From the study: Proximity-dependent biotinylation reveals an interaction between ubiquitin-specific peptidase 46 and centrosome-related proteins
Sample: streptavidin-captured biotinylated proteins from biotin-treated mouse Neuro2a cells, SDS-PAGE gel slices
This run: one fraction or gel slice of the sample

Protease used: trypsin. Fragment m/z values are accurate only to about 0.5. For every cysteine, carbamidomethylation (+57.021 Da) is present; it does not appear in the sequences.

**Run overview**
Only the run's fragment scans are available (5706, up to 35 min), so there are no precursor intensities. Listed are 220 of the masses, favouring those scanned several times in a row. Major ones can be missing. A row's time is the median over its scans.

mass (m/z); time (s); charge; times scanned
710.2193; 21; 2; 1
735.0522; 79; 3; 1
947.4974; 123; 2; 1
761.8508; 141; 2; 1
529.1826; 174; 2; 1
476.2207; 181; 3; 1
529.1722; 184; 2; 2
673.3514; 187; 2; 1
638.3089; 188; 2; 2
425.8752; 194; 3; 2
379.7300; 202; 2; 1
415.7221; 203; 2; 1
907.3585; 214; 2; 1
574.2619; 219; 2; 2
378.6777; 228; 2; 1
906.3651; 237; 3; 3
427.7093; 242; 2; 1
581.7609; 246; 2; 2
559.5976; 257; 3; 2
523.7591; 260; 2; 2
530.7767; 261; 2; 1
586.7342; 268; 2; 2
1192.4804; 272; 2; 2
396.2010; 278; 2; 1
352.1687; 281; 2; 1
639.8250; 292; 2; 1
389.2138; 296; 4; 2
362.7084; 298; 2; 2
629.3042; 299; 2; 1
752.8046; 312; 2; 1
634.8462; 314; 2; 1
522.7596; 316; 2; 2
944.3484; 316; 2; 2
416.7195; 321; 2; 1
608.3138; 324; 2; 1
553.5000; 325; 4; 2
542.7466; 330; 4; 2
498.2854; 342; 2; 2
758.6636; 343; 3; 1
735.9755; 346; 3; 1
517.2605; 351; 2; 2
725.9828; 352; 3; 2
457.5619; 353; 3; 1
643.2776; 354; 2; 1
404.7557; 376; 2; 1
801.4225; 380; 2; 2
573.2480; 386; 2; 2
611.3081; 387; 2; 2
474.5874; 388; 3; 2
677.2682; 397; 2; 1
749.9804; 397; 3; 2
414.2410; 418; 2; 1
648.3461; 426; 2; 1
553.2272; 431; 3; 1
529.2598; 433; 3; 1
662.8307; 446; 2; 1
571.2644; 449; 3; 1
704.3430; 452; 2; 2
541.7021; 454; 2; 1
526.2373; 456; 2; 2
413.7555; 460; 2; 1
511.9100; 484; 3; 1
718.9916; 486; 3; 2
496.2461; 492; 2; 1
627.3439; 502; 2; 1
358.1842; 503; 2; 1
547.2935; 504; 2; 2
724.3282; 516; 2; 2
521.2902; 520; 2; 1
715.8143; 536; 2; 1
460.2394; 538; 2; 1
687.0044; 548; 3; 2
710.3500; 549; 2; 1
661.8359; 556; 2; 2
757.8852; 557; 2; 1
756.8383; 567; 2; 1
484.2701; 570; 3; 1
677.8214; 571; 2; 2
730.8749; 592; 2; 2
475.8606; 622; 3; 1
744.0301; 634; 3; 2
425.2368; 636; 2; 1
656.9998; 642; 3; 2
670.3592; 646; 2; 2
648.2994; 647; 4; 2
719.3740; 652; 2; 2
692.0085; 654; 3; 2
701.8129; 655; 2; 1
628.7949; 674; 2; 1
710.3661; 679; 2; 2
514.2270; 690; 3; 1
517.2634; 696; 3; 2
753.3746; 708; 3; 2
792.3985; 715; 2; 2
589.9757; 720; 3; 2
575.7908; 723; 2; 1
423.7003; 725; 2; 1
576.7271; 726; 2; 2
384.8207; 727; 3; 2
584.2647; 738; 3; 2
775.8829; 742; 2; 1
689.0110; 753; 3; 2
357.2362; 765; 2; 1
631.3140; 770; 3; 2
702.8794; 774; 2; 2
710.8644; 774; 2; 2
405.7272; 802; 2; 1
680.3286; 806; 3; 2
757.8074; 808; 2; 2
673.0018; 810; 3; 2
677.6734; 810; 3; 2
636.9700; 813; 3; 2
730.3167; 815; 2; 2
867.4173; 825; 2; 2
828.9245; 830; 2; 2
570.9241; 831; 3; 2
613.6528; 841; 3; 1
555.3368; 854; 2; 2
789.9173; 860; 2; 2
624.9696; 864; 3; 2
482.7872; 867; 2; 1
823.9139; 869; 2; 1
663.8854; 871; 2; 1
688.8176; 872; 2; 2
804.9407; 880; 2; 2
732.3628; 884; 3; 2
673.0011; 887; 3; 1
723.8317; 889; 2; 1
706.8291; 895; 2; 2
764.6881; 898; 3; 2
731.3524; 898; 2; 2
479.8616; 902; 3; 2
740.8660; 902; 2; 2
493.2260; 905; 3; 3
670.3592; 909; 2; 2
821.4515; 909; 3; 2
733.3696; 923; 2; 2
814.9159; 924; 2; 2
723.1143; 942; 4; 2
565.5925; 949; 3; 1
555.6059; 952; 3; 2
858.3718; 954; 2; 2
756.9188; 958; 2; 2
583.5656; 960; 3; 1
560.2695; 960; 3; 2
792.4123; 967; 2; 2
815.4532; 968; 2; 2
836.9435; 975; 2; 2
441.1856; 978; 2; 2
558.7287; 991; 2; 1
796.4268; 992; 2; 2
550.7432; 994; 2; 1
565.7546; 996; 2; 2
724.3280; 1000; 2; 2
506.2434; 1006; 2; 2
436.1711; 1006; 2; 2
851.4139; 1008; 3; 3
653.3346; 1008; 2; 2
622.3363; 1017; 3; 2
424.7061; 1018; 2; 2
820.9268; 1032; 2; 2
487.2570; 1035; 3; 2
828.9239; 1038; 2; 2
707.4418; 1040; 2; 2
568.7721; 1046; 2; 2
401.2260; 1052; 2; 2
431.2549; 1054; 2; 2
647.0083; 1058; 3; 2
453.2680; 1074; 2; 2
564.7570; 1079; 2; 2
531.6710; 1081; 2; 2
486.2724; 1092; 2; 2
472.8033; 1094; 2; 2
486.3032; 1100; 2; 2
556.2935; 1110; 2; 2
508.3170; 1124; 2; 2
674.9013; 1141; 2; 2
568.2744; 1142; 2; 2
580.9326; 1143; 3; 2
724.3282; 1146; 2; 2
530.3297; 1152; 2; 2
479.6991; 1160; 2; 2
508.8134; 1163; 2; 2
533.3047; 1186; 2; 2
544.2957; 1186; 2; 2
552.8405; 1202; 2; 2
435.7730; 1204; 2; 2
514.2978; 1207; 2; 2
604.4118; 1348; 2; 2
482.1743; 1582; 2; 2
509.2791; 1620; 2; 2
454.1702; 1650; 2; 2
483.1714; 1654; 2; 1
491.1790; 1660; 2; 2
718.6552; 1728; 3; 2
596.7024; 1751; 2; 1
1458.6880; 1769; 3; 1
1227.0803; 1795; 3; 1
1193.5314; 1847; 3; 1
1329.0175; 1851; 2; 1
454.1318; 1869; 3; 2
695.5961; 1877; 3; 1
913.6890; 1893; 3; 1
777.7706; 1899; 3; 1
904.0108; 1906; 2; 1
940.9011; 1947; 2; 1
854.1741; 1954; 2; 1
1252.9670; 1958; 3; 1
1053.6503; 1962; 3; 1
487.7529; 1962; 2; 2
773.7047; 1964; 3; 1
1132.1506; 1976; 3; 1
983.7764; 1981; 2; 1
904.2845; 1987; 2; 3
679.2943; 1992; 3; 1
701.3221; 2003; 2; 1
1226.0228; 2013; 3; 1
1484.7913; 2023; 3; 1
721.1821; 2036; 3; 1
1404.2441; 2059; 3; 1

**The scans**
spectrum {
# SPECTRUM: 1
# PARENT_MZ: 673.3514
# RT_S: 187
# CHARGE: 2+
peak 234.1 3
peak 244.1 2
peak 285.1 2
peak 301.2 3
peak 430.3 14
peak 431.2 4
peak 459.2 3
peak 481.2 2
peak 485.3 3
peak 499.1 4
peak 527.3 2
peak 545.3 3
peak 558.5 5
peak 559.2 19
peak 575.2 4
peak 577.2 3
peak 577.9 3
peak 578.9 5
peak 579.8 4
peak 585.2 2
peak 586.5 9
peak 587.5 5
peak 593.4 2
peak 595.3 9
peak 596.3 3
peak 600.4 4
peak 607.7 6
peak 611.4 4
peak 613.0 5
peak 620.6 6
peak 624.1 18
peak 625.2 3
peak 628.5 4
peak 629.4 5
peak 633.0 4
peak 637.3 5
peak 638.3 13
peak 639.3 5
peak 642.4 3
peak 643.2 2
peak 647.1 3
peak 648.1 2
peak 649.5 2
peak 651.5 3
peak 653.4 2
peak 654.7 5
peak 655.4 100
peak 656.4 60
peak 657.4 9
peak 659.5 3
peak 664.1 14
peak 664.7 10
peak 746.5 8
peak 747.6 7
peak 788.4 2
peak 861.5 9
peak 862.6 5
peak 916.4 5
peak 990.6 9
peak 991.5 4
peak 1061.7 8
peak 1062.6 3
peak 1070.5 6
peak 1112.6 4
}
Top hit: VGQAEDSTKPVSK, probability 0.99
Annotation: 234.1: y2 | 285.1: b3 | 430.3: y4 | 431.2: y4 iso1 | 485.3: b5 | 558.5: y5 | 586.5: y11-H2O^2+ | 595.3: y11^2+ | 600.4: b6 | 624.1: y12^2+ | 642.4: y6-NH3 | 659.5: y6 | 664.1: p-H2O^2+ | 746.5: y7 | 788.4: b8 | 861.5: y8 | 862.6: y8 iso1 | 916.4: b9 | 990.6: y9 | 991.5: y9 iso1 | 1061.7: y10 | 1062.6: y10 iso1 | 1112.6: b11

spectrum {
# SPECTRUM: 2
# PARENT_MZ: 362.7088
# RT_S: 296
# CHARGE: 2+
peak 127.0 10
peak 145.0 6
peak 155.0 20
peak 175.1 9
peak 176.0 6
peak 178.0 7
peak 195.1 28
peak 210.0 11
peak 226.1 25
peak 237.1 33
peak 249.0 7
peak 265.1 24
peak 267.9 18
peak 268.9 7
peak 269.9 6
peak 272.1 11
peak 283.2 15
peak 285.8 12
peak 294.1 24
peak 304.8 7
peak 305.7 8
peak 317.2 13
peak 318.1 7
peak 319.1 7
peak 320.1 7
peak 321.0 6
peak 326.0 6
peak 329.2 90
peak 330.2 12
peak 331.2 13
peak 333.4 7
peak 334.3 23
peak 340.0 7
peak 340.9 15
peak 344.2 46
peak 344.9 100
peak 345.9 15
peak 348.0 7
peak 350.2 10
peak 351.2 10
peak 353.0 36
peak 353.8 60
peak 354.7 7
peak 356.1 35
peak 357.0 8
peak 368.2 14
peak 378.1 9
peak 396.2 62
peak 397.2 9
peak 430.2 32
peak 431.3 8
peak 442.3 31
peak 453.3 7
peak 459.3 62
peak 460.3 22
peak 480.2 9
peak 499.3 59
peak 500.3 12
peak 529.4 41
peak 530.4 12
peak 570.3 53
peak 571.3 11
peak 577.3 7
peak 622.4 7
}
Top hit: GPAGLGPR, probability 0.99
Annotation: 127.0: a2 | 155.0: b2 | 175.1: y1 | 226.1: b3 | 265.1: b4-H2O | 272.1: y2 | 283.2: b4 | 285.8: y6^2+ | 329.2: y3 | 334.3: y7^2+ | 353.8: p-H2O^2+ | 368.2: a5 | 396.2: b5 | 397.2: b5 iso1 | 442.3: y4 | 453.3: b6 | 499.3: y5 | 500.3: y5 iso1 | 570.3: y6 | 571.3: y6 iso1

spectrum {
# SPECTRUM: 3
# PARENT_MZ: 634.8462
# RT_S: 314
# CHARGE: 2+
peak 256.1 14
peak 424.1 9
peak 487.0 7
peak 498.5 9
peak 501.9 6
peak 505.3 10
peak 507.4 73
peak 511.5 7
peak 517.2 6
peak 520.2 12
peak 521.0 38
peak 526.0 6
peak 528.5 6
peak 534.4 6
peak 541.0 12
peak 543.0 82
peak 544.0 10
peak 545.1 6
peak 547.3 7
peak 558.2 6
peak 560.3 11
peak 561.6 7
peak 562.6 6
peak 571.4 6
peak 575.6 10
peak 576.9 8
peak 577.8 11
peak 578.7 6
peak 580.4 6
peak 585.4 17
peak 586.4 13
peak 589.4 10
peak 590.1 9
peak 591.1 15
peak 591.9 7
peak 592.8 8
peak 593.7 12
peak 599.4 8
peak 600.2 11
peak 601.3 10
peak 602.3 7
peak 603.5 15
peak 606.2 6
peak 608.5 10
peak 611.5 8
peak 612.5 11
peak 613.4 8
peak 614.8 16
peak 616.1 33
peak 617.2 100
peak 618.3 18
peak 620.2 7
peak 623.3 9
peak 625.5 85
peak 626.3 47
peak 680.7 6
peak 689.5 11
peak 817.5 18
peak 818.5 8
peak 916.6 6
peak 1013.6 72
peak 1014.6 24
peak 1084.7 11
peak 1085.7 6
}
Top hit: SPAPVQTATTAPK, probability 0.98
Annotation: 256.1: b3 | 498.5: y10-H2O^2+ | 507.4: y10^2+ | 543.0: y11^2+ | 571.4: y6-NH3 | 580.4: b6 | 625.5: p-H2O^2+ | 689.5: y7 | 817.5: y8 | 818.5: y8 iso1 | 916.6: y9 | 1013.6: y10 | 1014.6: y10 iso1 | 1084.7: y11 | 1085.7: y11 iso1

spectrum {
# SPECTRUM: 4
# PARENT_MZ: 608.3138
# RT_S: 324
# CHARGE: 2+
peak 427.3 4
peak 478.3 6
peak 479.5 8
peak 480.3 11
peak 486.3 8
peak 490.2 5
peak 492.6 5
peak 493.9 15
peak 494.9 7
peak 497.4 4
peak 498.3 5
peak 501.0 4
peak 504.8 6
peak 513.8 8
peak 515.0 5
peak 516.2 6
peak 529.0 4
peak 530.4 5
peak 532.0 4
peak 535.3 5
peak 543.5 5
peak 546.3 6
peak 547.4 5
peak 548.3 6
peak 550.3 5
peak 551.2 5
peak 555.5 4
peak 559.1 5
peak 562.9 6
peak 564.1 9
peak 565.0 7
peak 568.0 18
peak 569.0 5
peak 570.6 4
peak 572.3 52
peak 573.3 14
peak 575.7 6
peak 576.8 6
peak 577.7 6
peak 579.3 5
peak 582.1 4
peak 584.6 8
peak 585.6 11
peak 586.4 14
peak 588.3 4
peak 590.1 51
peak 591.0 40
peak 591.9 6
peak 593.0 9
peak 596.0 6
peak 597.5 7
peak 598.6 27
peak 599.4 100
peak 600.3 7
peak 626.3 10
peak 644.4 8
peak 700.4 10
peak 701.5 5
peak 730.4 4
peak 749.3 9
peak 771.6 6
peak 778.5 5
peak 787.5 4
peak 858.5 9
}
Top hit: EDLSAQPVQTK, probability 0.99
Annotation: 427.3: b4-H2O | 498.3: b5-H2O | 516.2: b5 | 572.3: y5 | 573.3: y5 iso1 | 599.4: p-H2O^2+ | 626.3: b6-H2O | 644.4: b6 | 700.4: y6 | 701.5: y6 iso1 | 858.5: y8

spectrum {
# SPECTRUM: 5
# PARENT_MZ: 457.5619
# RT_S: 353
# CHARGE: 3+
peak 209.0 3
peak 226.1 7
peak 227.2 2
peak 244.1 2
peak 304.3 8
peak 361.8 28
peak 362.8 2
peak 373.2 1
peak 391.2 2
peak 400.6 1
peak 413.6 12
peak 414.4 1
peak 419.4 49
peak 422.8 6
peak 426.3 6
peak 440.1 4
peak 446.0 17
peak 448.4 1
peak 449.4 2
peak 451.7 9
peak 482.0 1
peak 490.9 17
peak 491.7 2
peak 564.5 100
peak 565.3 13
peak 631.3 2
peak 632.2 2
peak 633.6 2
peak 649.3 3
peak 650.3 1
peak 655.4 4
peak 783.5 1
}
Top hit: DKFEEDRIYR, probability 0.99
Annotation: 244.1: b2 | 304.3: y4^2+ | 361.8: y5^2+ | 391.2: b3 | 413.6: y9-H2O^3+ or y9-NH3^3+ | 419.4: y9^3+ | 426.3: y6^2+ | 490.9: y7^2+ | 564.5: y8^2+ | 649.3: b5 | 650.3: b5 iso1

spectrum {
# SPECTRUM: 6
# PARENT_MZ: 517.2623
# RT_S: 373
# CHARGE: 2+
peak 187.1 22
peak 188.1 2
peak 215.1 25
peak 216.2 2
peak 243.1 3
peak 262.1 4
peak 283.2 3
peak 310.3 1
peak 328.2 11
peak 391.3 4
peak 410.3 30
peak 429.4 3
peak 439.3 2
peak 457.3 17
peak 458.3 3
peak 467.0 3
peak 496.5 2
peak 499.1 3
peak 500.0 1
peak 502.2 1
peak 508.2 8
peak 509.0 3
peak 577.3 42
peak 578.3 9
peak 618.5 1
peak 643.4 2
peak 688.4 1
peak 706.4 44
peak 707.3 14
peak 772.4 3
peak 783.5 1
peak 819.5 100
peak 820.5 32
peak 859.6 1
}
Top hit: TLLEGEESR, probability 0.99
Annotation: 187.1: a2 | 215.1: b2 | 262.1: y2 | 328.2: b3 | 391.3: y3 | 410.3: y7^2+ | 429.4: a4 | 439.3: b4-H2O | 457.3: b4 | 458.3: b4 iso1 | 467.0: y8^2+ | 502.2: y4-H2O | 508.2: p-H2O^2+ | 577.3: y5 | 578.3: y5 iso1 | 643.4: b6 | 688.4: y6-H2O | 706.4: y6 | 707.3: y6 iso1 | 772.4: b7 | 819.5: y7 | 820.5: y7 iso1

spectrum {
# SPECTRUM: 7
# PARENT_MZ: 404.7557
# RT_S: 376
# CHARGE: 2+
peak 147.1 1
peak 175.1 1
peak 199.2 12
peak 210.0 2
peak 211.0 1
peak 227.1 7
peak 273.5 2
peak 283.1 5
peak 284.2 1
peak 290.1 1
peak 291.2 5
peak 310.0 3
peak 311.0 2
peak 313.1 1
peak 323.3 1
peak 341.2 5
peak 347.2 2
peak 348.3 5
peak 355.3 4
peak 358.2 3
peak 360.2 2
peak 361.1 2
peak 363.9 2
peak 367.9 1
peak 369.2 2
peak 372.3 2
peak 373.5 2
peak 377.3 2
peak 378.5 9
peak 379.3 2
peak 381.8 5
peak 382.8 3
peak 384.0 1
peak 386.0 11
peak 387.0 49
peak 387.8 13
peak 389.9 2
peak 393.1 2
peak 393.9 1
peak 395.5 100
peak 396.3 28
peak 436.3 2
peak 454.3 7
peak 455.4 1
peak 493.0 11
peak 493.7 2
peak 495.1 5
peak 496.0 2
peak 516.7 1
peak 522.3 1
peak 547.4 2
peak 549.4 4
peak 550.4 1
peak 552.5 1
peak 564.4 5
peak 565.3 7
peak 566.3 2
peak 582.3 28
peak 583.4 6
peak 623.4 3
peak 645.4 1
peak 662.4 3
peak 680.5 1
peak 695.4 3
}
Top hit: LLQLGHK, probability 0.99
Annotation: 199.2: a2 | 227.1: b2 | 341.2: y3 | 348.3: y6^2+ | 355.3: b3 | 395.5: p-H2O^2+ | 454.3: y4 | 455.4: y4 iso1 | 564.4: y5-H2O | 565.3: y5-NH3 | 566.3: y5-NH3 iso1 | 582.3: y5 | 583.4: y5 iso1 | 662.4: b6 | 695.4: y6

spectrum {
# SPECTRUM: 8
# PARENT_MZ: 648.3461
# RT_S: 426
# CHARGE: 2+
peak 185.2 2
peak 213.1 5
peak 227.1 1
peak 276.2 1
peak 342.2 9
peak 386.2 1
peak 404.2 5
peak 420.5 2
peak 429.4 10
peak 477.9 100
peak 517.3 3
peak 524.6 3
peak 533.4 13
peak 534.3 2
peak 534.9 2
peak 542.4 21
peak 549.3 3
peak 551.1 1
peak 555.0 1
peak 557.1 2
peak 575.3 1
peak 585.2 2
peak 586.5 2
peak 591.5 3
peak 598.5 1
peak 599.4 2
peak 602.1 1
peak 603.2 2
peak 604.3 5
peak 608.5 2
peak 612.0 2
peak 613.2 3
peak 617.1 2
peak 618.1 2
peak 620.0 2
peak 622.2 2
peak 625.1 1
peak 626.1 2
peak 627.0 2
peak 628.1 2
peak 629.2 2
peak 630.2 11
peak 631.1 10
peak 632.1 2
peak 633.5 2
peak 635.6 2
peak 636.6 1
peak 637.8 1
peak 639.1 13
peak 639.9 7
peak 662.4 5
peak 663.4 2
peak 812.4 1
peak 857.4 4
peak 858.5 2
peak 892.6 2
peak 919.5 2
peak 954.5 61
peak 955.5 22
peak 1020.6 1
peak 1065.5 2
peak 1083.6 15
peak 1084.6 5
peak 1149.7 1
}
Top hit: IVEPPENIQEK, probability 0.99
Annotation: 185.2: a2 | 213.1: b2 | 276.2: y2 | 342.2: b3 | 404.2: y3 | 429.4: y7^2+ | 477.9: y8^2+ | 517.3: y4 | 533.4: y9-H2O^2+ | 542.4: y9^2+ | 639.1: p-H2O^2+ | 857.4: y7 | 858.5: y7 iso1 | 954.5: y8 | 955.5: y8 iso1 | 1083.6: y9 | 1084.6: y9 iso1

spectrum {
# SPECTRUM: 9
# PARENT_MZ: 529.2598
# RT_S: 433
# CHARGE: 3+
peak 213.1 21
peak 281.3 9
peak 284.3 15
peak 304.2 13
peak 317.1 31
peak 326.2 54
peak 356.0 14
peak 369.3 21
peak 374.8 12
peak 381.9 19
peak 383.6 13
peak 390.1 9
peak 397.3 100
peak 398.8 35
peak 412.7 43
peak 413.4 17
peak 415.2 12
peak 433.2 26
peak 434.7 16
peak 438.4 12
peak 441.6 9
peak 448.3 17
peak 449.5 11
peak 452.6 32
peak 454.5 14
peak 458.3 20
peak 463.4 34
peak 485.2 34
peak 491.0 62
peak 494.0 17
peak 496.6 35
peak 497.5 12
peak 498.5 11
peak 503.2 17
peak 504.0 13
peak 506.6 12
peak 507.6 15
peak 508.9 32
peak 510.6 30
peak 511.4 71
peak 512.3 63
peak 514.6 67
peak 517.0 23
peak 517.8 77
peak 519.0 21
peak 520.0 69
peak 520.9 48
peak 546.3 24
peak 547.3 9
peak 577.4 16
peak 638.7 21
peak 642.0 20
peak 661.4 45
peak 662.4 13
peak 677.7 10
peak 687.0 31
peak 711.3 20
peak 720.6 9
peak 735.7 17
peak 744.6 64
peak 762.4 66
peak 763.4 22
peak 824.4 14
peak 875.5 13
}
Top hit: NKHEAMITDLEER, probability 0.99
Annotation: 304.2: y2 | 381.9: y6^2+ | 412.7: b7^2+ | 415.2: y3-H2O | 433.2: y3 | 438.4: y7^2+ | 463.4: b8^2+ | 546.3: y4 | 547.3: y4 iso1 | 577.4: b10^2+ | 642.0: b11^2+ | 661.4: y5 | 662.4: y5 iso1 | 711.3: b6 | 762.4: y6 | 763.4: y6 iso1 | 824.4: b7 | 875.5: y7

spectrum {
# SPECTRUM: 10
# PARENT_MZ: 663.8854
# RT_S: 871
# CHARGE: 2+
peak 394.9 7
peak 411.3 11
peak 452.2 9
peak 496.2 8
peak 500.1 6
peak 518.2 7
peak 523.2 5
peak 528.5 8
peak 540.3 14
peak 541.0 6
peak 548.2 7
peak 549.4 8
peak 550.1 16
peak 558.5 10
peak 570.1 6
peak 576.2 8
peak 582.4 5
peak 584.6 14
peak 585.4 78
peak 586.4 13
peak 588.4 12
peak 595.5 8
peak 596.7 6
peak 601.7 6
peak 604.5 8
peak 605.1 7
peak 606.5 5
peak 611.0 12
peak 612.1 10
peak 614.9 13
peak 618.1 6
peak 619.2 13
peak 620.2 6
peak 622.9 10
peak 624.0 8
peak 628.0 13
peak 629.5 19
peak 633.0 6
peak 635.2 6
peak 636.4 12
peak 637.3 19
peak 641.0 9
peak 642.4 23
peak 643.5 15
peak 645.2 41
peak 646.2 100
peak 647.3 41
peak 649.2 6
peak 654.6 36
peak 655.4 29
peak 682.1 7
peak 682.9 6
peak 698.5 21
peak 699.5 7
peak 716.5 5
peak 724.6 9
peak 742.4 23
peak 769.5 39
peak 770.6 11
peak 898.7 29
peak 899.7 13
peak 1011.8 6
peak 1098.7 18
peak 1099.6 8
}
Top hit: VESLEALPILSR, probability 0.99
Annotation: 411.3: b4-H2O | 540.3: b5-H2O | 550.1: y10^2+ | 585.4: y5 | 586.4: y5 iso1 | 629.5: b6 | 654.6: p-H2O^2+ | 698.5: y6 | 699.5: y6 iso1 | 742.4: b7 | 769.5: y7 | 770.6: y7 iso1 | 1011.8: y9 | 1098.7: y10 | 1099.6: y10 iso1

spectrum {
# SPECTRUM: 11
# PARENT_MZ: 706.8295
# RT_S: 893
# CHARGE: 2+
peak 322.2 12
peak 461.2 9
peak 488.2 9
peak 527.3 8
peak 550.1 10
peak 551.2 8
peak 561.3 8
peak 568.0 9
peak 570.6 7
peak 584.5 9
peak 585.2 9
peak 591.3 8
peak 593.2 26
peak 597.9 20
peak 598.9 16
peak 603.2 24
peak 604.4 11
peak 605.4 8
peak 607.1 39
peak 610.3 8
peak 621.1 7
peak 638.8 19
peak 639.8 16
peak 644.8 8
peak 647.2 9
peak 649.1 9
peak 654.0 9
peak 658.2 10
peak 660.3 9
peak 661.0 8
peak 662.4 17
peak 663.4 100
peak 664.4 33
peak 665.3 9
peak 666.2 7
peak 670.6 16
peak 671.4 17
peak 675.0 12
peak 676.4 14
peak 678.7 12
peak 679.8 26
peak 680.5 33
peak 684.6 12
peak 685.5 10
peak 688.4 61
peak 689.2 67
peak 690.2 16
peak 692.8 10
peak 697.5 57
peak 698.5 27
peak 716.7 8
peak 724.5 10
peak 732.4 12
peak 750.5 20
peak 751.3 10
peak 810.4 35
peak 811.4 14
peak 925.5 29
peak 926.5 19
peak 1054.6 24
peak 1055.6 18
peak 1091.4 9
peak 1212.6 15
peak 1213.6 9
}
Top hit: AESAEDFPMLFR, probability 0.99
Annotation: 322.2: y2 | 488.2: b5 | 585.2: b6-H2O | 603.2: b6 | 604.4: b6 iso1 | 607.1: y10^2+ | 663.4: y5 | 664.4: y5 iso1 | 671.4: y11^2+ | 697.5: p-H2O^2+ | 732.4: b7-H2O | 750.5: b7 | 751.3: b7 iso1 | 810.4: y6 | 811.4: y6 iso1 | 925.5: y7 | 926.5: y7 iso1 | 1054.6: y8 | 1055.6: y8 iso1 | 1091.4: b10 | 1212.6: y10 | 1213.6: y10 iso1

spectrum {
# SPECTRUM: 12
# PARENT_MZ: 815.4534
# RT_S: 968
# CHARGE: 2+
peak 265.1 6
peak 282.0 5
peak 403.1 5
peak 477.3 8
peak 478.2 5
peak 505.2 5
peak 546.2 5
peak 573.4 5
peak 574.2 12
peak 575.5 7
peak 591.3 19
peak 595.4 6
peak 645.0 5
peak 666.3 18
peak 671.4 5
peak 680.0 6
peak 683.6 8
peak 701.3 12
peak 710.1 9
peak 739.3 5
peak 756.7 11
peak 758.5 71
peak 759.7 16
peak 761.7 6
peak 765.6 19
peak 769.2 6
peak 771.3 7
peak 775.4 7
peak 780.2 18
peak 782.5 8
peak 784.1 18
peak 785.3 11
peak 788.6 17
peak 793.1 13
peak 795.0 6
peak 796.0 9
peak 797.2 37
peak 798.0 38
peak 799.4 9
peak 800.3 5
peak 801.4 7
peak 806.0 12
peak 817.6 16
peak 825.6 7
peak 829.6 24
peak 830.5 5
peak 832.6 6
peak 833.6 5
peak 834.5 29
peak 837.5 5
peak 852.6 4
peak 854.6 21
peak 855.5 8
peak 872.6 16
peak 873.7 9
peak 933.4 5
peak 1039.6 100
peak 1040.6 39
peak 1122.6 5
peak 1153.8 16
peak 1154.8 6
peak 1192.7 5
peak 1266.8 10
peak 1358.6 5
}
Top hit: TYVLNPLAPEFIPR, probability 0.99
Annotation: 265.1: b2 | 477.3: b4 | 573.4: b5-H2O | 574.2: b5-NH3 | 591.3: b5 | 671.4: b6-NH3 | 683.6: y12^2+ | 758.5: y6 | 759.7: y6 iso1 | 801.4: b7 | 829.6: y7 | 830.5: y7 iso1 | 854.6: b8-H2O | 872.6: b8 | 873.7: b8 iso1 | 1039.6: y9 | 1040.6: y9 iso1 | 1153.8: y10 | 1154.8: y10 iso1 | 1266.8: y11 | 1358.6: b12

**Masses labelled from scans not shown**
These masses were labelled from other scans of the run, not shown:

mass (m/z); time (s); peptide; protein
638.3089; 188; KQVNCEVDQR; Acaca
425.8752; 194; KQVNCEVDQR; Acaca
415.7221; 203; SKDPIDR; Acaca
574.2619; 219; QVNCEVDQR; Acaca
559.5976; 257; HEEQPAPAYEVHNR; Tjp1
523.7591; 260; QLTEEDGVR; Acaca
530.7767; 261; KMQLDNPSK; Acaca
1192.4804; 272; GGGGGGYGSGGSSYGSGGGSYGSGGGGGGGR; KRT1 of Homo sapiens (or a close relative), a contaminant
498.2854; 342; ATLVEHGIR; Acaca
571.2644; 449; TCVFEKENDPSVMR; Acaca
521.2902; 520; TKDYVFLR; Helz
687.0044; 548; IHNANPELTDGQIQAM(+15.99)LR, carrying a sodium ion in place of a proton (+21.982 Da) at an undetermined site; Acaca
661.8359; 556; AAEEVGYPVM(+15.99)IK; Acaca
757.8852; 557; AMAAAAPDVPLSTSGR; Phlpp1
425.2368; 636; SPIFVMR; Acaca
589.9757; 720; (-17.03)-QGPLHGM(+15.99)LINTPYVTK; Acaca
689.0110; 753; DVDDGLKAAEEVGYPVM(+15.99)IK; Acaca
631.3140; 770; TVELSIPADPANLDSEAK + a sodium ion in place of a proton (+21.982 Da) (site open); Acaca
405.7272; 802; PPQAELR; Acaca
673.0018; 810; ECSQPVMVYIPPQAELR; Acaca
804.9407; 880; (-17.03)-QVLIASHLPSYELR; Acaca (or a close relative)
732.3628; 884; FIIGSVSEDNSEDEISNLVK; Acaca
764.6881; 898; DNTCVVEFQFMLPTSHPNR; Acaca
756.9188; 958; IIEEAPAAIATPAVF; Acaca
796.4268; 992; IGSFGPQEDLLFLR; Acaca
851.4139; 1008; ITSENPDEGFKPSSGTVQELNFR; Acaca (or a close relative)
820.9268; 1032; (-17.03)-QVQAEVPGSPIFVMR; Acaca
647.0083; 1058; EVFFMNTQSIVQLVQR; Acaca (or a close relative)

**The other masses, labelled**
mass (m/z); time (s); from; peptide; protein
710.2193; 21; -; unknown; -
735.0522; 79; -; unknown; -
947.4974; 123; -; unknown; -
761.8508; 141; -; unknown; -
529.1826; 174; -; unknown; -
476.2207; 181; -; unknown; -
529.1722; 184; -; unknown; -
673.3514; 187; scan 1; VGQAEDSTKPVSK; Nup214
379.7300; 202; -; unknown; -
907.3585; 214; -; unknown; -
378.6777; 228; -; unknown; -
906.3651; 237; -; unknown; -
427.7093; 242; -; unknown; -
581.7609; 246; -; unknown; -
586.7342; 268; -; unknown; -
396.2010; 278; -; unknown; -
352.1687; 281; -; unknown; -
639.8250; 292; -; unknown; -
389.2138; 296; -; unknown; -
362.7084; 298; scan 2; GPAGLGPR; Eif4g1
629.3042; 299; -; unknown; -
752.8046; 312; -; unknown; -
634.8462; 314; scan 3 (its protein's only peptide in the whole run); SPAPVQTATTAPK; Eif4g3 (rests on one peptide)
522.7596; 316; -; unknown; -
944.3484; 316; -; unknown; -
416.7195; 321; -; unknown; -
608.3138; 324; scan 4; EDLSAQPVQTK; Tjp1
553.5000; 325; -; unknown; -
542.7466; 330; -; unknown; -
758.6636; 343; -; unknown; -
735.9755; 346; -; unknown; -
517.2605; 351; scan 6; TLLEGEESR; KRT1 of Homo sapiens (or a close relative), a contaminant
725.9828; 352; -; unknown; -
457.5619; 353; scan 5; DKFEEDRIYR; Acaca
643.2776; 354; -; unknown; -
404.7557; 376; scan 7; LLQLGHK; Phlpp1
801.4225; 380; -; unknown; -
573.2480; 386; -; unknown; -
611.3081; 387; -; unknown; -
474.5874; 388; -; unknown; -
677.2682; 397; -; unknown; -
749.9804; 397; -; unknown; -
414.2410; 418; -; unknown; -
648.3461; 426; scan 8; IVEPPENIQEK; Cnot1
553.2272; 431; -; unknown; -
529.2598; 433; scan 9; NKHEAMITDLEER; Myh9
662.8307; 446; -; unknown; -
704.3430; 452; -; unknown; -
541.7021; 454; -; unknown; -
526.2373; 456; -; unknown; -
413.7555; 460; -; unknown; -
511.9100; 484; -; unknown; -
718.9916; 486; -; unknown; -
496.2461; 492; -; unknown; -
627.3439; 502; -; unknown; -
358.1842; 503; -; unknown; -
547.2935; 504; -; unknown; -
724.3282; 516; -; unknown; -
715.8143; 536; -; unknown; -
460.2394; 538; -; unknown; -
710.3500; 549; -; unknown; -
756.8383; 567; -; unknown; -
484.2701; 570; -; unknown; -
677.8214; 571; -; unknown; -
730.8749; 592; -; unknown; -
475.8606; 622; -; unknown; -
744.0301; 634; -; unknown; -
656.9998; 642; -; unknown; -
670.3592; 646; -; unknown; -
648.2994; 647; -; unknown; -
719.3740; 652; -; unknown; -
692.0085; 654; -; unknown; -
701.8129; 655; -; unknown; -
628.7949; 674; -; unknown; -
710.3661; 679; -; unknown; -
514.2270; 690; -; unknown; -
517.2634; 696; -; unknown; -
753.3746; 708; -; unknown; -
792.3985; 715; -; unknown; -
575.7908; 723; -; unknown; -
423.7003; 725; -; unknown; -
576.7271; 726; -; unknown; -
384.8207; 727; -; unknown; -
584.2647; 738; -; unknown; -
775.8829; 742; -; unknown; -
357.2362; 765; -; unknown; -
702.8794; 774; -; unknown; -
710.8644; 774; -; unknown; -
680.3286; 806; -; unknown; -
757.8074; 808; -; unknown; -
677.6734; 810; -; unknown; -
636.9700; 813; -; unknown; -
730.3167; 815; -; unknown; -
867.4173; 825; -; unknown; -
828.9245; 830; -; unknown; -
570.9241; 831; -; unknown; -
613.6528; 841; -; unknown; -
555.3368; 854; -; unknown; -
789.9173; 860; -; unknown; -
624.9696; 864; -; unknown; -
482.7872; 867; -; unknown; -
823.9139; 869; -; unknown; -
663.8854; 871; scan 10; VESLEALPILSR; Camsap1
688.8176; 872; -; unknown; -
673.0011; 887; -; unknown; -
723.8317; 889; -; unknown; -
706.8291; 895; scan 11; AESAEDFPMLFR; Acacb
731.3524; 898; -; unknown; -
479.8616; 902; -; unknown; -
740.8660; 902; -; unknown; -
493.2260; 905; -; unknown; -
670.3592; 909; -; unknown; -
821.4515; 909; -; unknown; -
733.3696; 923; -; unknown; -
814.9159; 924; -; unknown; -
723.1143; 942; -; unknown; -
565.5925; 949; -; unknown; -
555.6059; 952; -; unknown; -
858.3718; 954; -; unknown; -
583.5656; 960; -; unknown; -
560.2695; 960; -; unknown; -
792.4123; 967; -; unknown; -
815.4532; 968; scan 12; TYVLNPLAPEFIPR; Helz
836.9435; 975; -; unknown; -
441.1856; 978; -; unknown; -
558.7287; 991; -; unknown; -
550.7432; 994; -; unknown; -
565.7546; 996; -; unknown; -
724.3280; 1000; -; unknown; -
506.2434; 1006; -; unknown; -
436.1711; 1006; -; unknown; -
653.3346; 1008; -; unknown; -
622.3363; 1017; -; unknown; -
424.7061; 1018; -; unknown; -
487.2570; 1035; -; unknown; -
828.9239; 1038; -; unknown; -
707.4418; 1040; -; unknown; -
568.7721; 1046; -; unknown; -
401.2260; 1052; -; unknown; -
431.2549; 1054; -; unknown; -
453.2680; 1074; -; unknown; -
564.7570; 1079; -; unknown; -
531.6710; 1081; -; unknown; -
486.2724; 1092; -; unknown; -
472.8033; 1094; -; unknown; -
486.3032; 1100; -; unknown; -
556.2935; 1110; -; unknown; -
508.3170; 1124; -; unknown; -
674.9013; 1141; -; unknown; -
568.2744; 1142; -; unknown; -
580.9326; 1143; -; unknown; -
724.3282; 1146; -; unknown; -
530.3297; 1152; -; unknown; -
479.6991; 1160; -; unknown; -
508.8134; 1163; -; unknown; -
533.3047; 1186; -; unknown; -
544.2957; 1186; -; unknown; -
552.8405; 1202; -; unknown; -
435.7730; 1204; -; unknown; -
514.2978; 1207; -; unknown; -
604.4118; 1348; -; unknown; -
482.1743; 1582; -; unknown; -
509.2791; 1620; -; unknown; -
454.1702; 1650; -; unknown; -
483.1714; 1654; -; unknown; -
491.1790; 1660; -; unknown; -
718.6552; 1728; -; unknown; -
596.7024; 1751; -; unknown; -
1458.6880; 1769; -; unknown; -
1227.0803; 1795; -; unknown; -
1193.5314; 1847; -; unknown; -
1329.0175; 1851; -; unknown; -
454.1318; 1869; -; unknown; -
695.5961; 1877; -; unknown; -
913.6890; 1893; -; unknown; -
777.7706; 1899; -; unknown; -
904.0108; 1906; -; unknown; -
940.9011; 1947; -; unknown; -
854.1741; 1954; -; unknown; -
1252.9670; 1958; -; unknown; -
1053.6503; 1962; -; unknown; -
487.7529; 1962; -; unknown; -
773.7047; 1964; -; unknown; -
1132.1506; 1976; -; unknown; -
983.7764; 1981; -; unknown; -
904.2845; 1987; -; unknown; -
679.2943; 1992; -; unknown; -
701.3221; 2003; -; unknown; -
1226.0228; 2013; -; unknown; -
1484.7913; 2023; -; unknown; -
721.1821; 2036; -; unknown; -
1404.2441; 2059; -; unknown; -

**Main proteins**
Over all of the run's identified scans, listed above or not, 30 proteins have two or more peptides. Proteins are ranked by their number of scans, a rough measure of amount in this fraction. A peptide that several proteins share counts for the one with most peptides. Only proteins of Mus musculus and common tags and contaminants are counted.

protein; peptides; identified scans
Acetyl-CoA carboxylase 1 (Acaca, Q5SWU9); 238; 531
Keratin, type II cytoskeletal 1 (KRT1, P04264, Homo sapiens), a common contaminant; 29; 41
Myosin-9 (Myh9, Q8VDD5); 38; 39
Keratin, type I cytoskeletal 9 (KRT9, P35527, Homo sapiens), a common contaminant; 16; 25
Cytoskeleton-associated protein 5 (Ckap5, A2AGT5); 24; 24
Acetyl-CoA carboxylase 2 (Acacb, E9Q4Z2); 23; 24
PH domain leucine-rich repeat-containing protein phosphatase 1 (Phlpp1, Q8CHE4); 22; 23
Keratin, type I cytoskeletal 10 (KRT10, P13645, Homo sapiens), a common contaminant; 19; 22
Keratin, type II cytoskeletal 2 epidermal (KRT2, P35908, Homo sapiens), a common contaminant; 16; 17
Trypsin (P00761, Sus scrofa), a common contaminant; 5; 17
Probable helicase with zinc finger domain (Helz, Q6DFV5); 15; 16
Autophagy-related protein 2 homolog B (Atg2b, Q80XK6); 11; 11
Afadin (Afdn, Q9QZQ1); 10; 10
Eukaryotic translation initiation factor 4 gamma 1 (Eif4g1, Q6NZJ6); 9; 10
Tight junction protein 1 (Tjp1, P39447); 9; 9
Nuclear pore complex protein Nup214 (Nup214, Q80U93); 6; 6
Pyruvate carboxylase, mitochondrial (Pc, Q05920); 6; 6
CCR4-NOT transcription complex subunit 1 (Cnot1, Q6ZQ08); 5; 5
Hornerin (HRNR, Q86YZ3, Homo sapiens), a common contaminant; 4; 5
Multifunctional protein CAD (Cad, B2RQC6); 4; 4
Activating signal cointegrator 1 complex subunit 3 (Ascc3, E9PZJ8); 3; 3
Girdin (Ccdc88a, Q5SNZ0); 3; 3
Keratin, type II cytoskeletal 5 (Krt5, Q922U2), a common contaminant; 3; 3
Signal-induced proliferation-associated 1-like protein 2 (Sipa1l2, Q80TE4); 3; 3
Dedicator of cytokinesis protein 7 (Dock7, Q8R1A4); 3; 3
Keratin, type II cytoskeletal 5 (KRT5, P13647, Homo sapiens), a common contaminant; 3; 3
GTPase-activating protein and VPS9 domain-containing protein 1 (Gapvd1, Q6PAR5); 2; 2
Keratin, type I cytoskeletal 17 (Krt17, Q9QWL7) (or a close relative), a common contaminant; 2; 2
Calmodulin-regulated spectrin-associated protein 1 (Camsap1, A2AHC3); 2; 2
Keratin, type I cytoskeletal 14 (KRT14, P02533, Homo sapiens), a common contaminant; 2; 2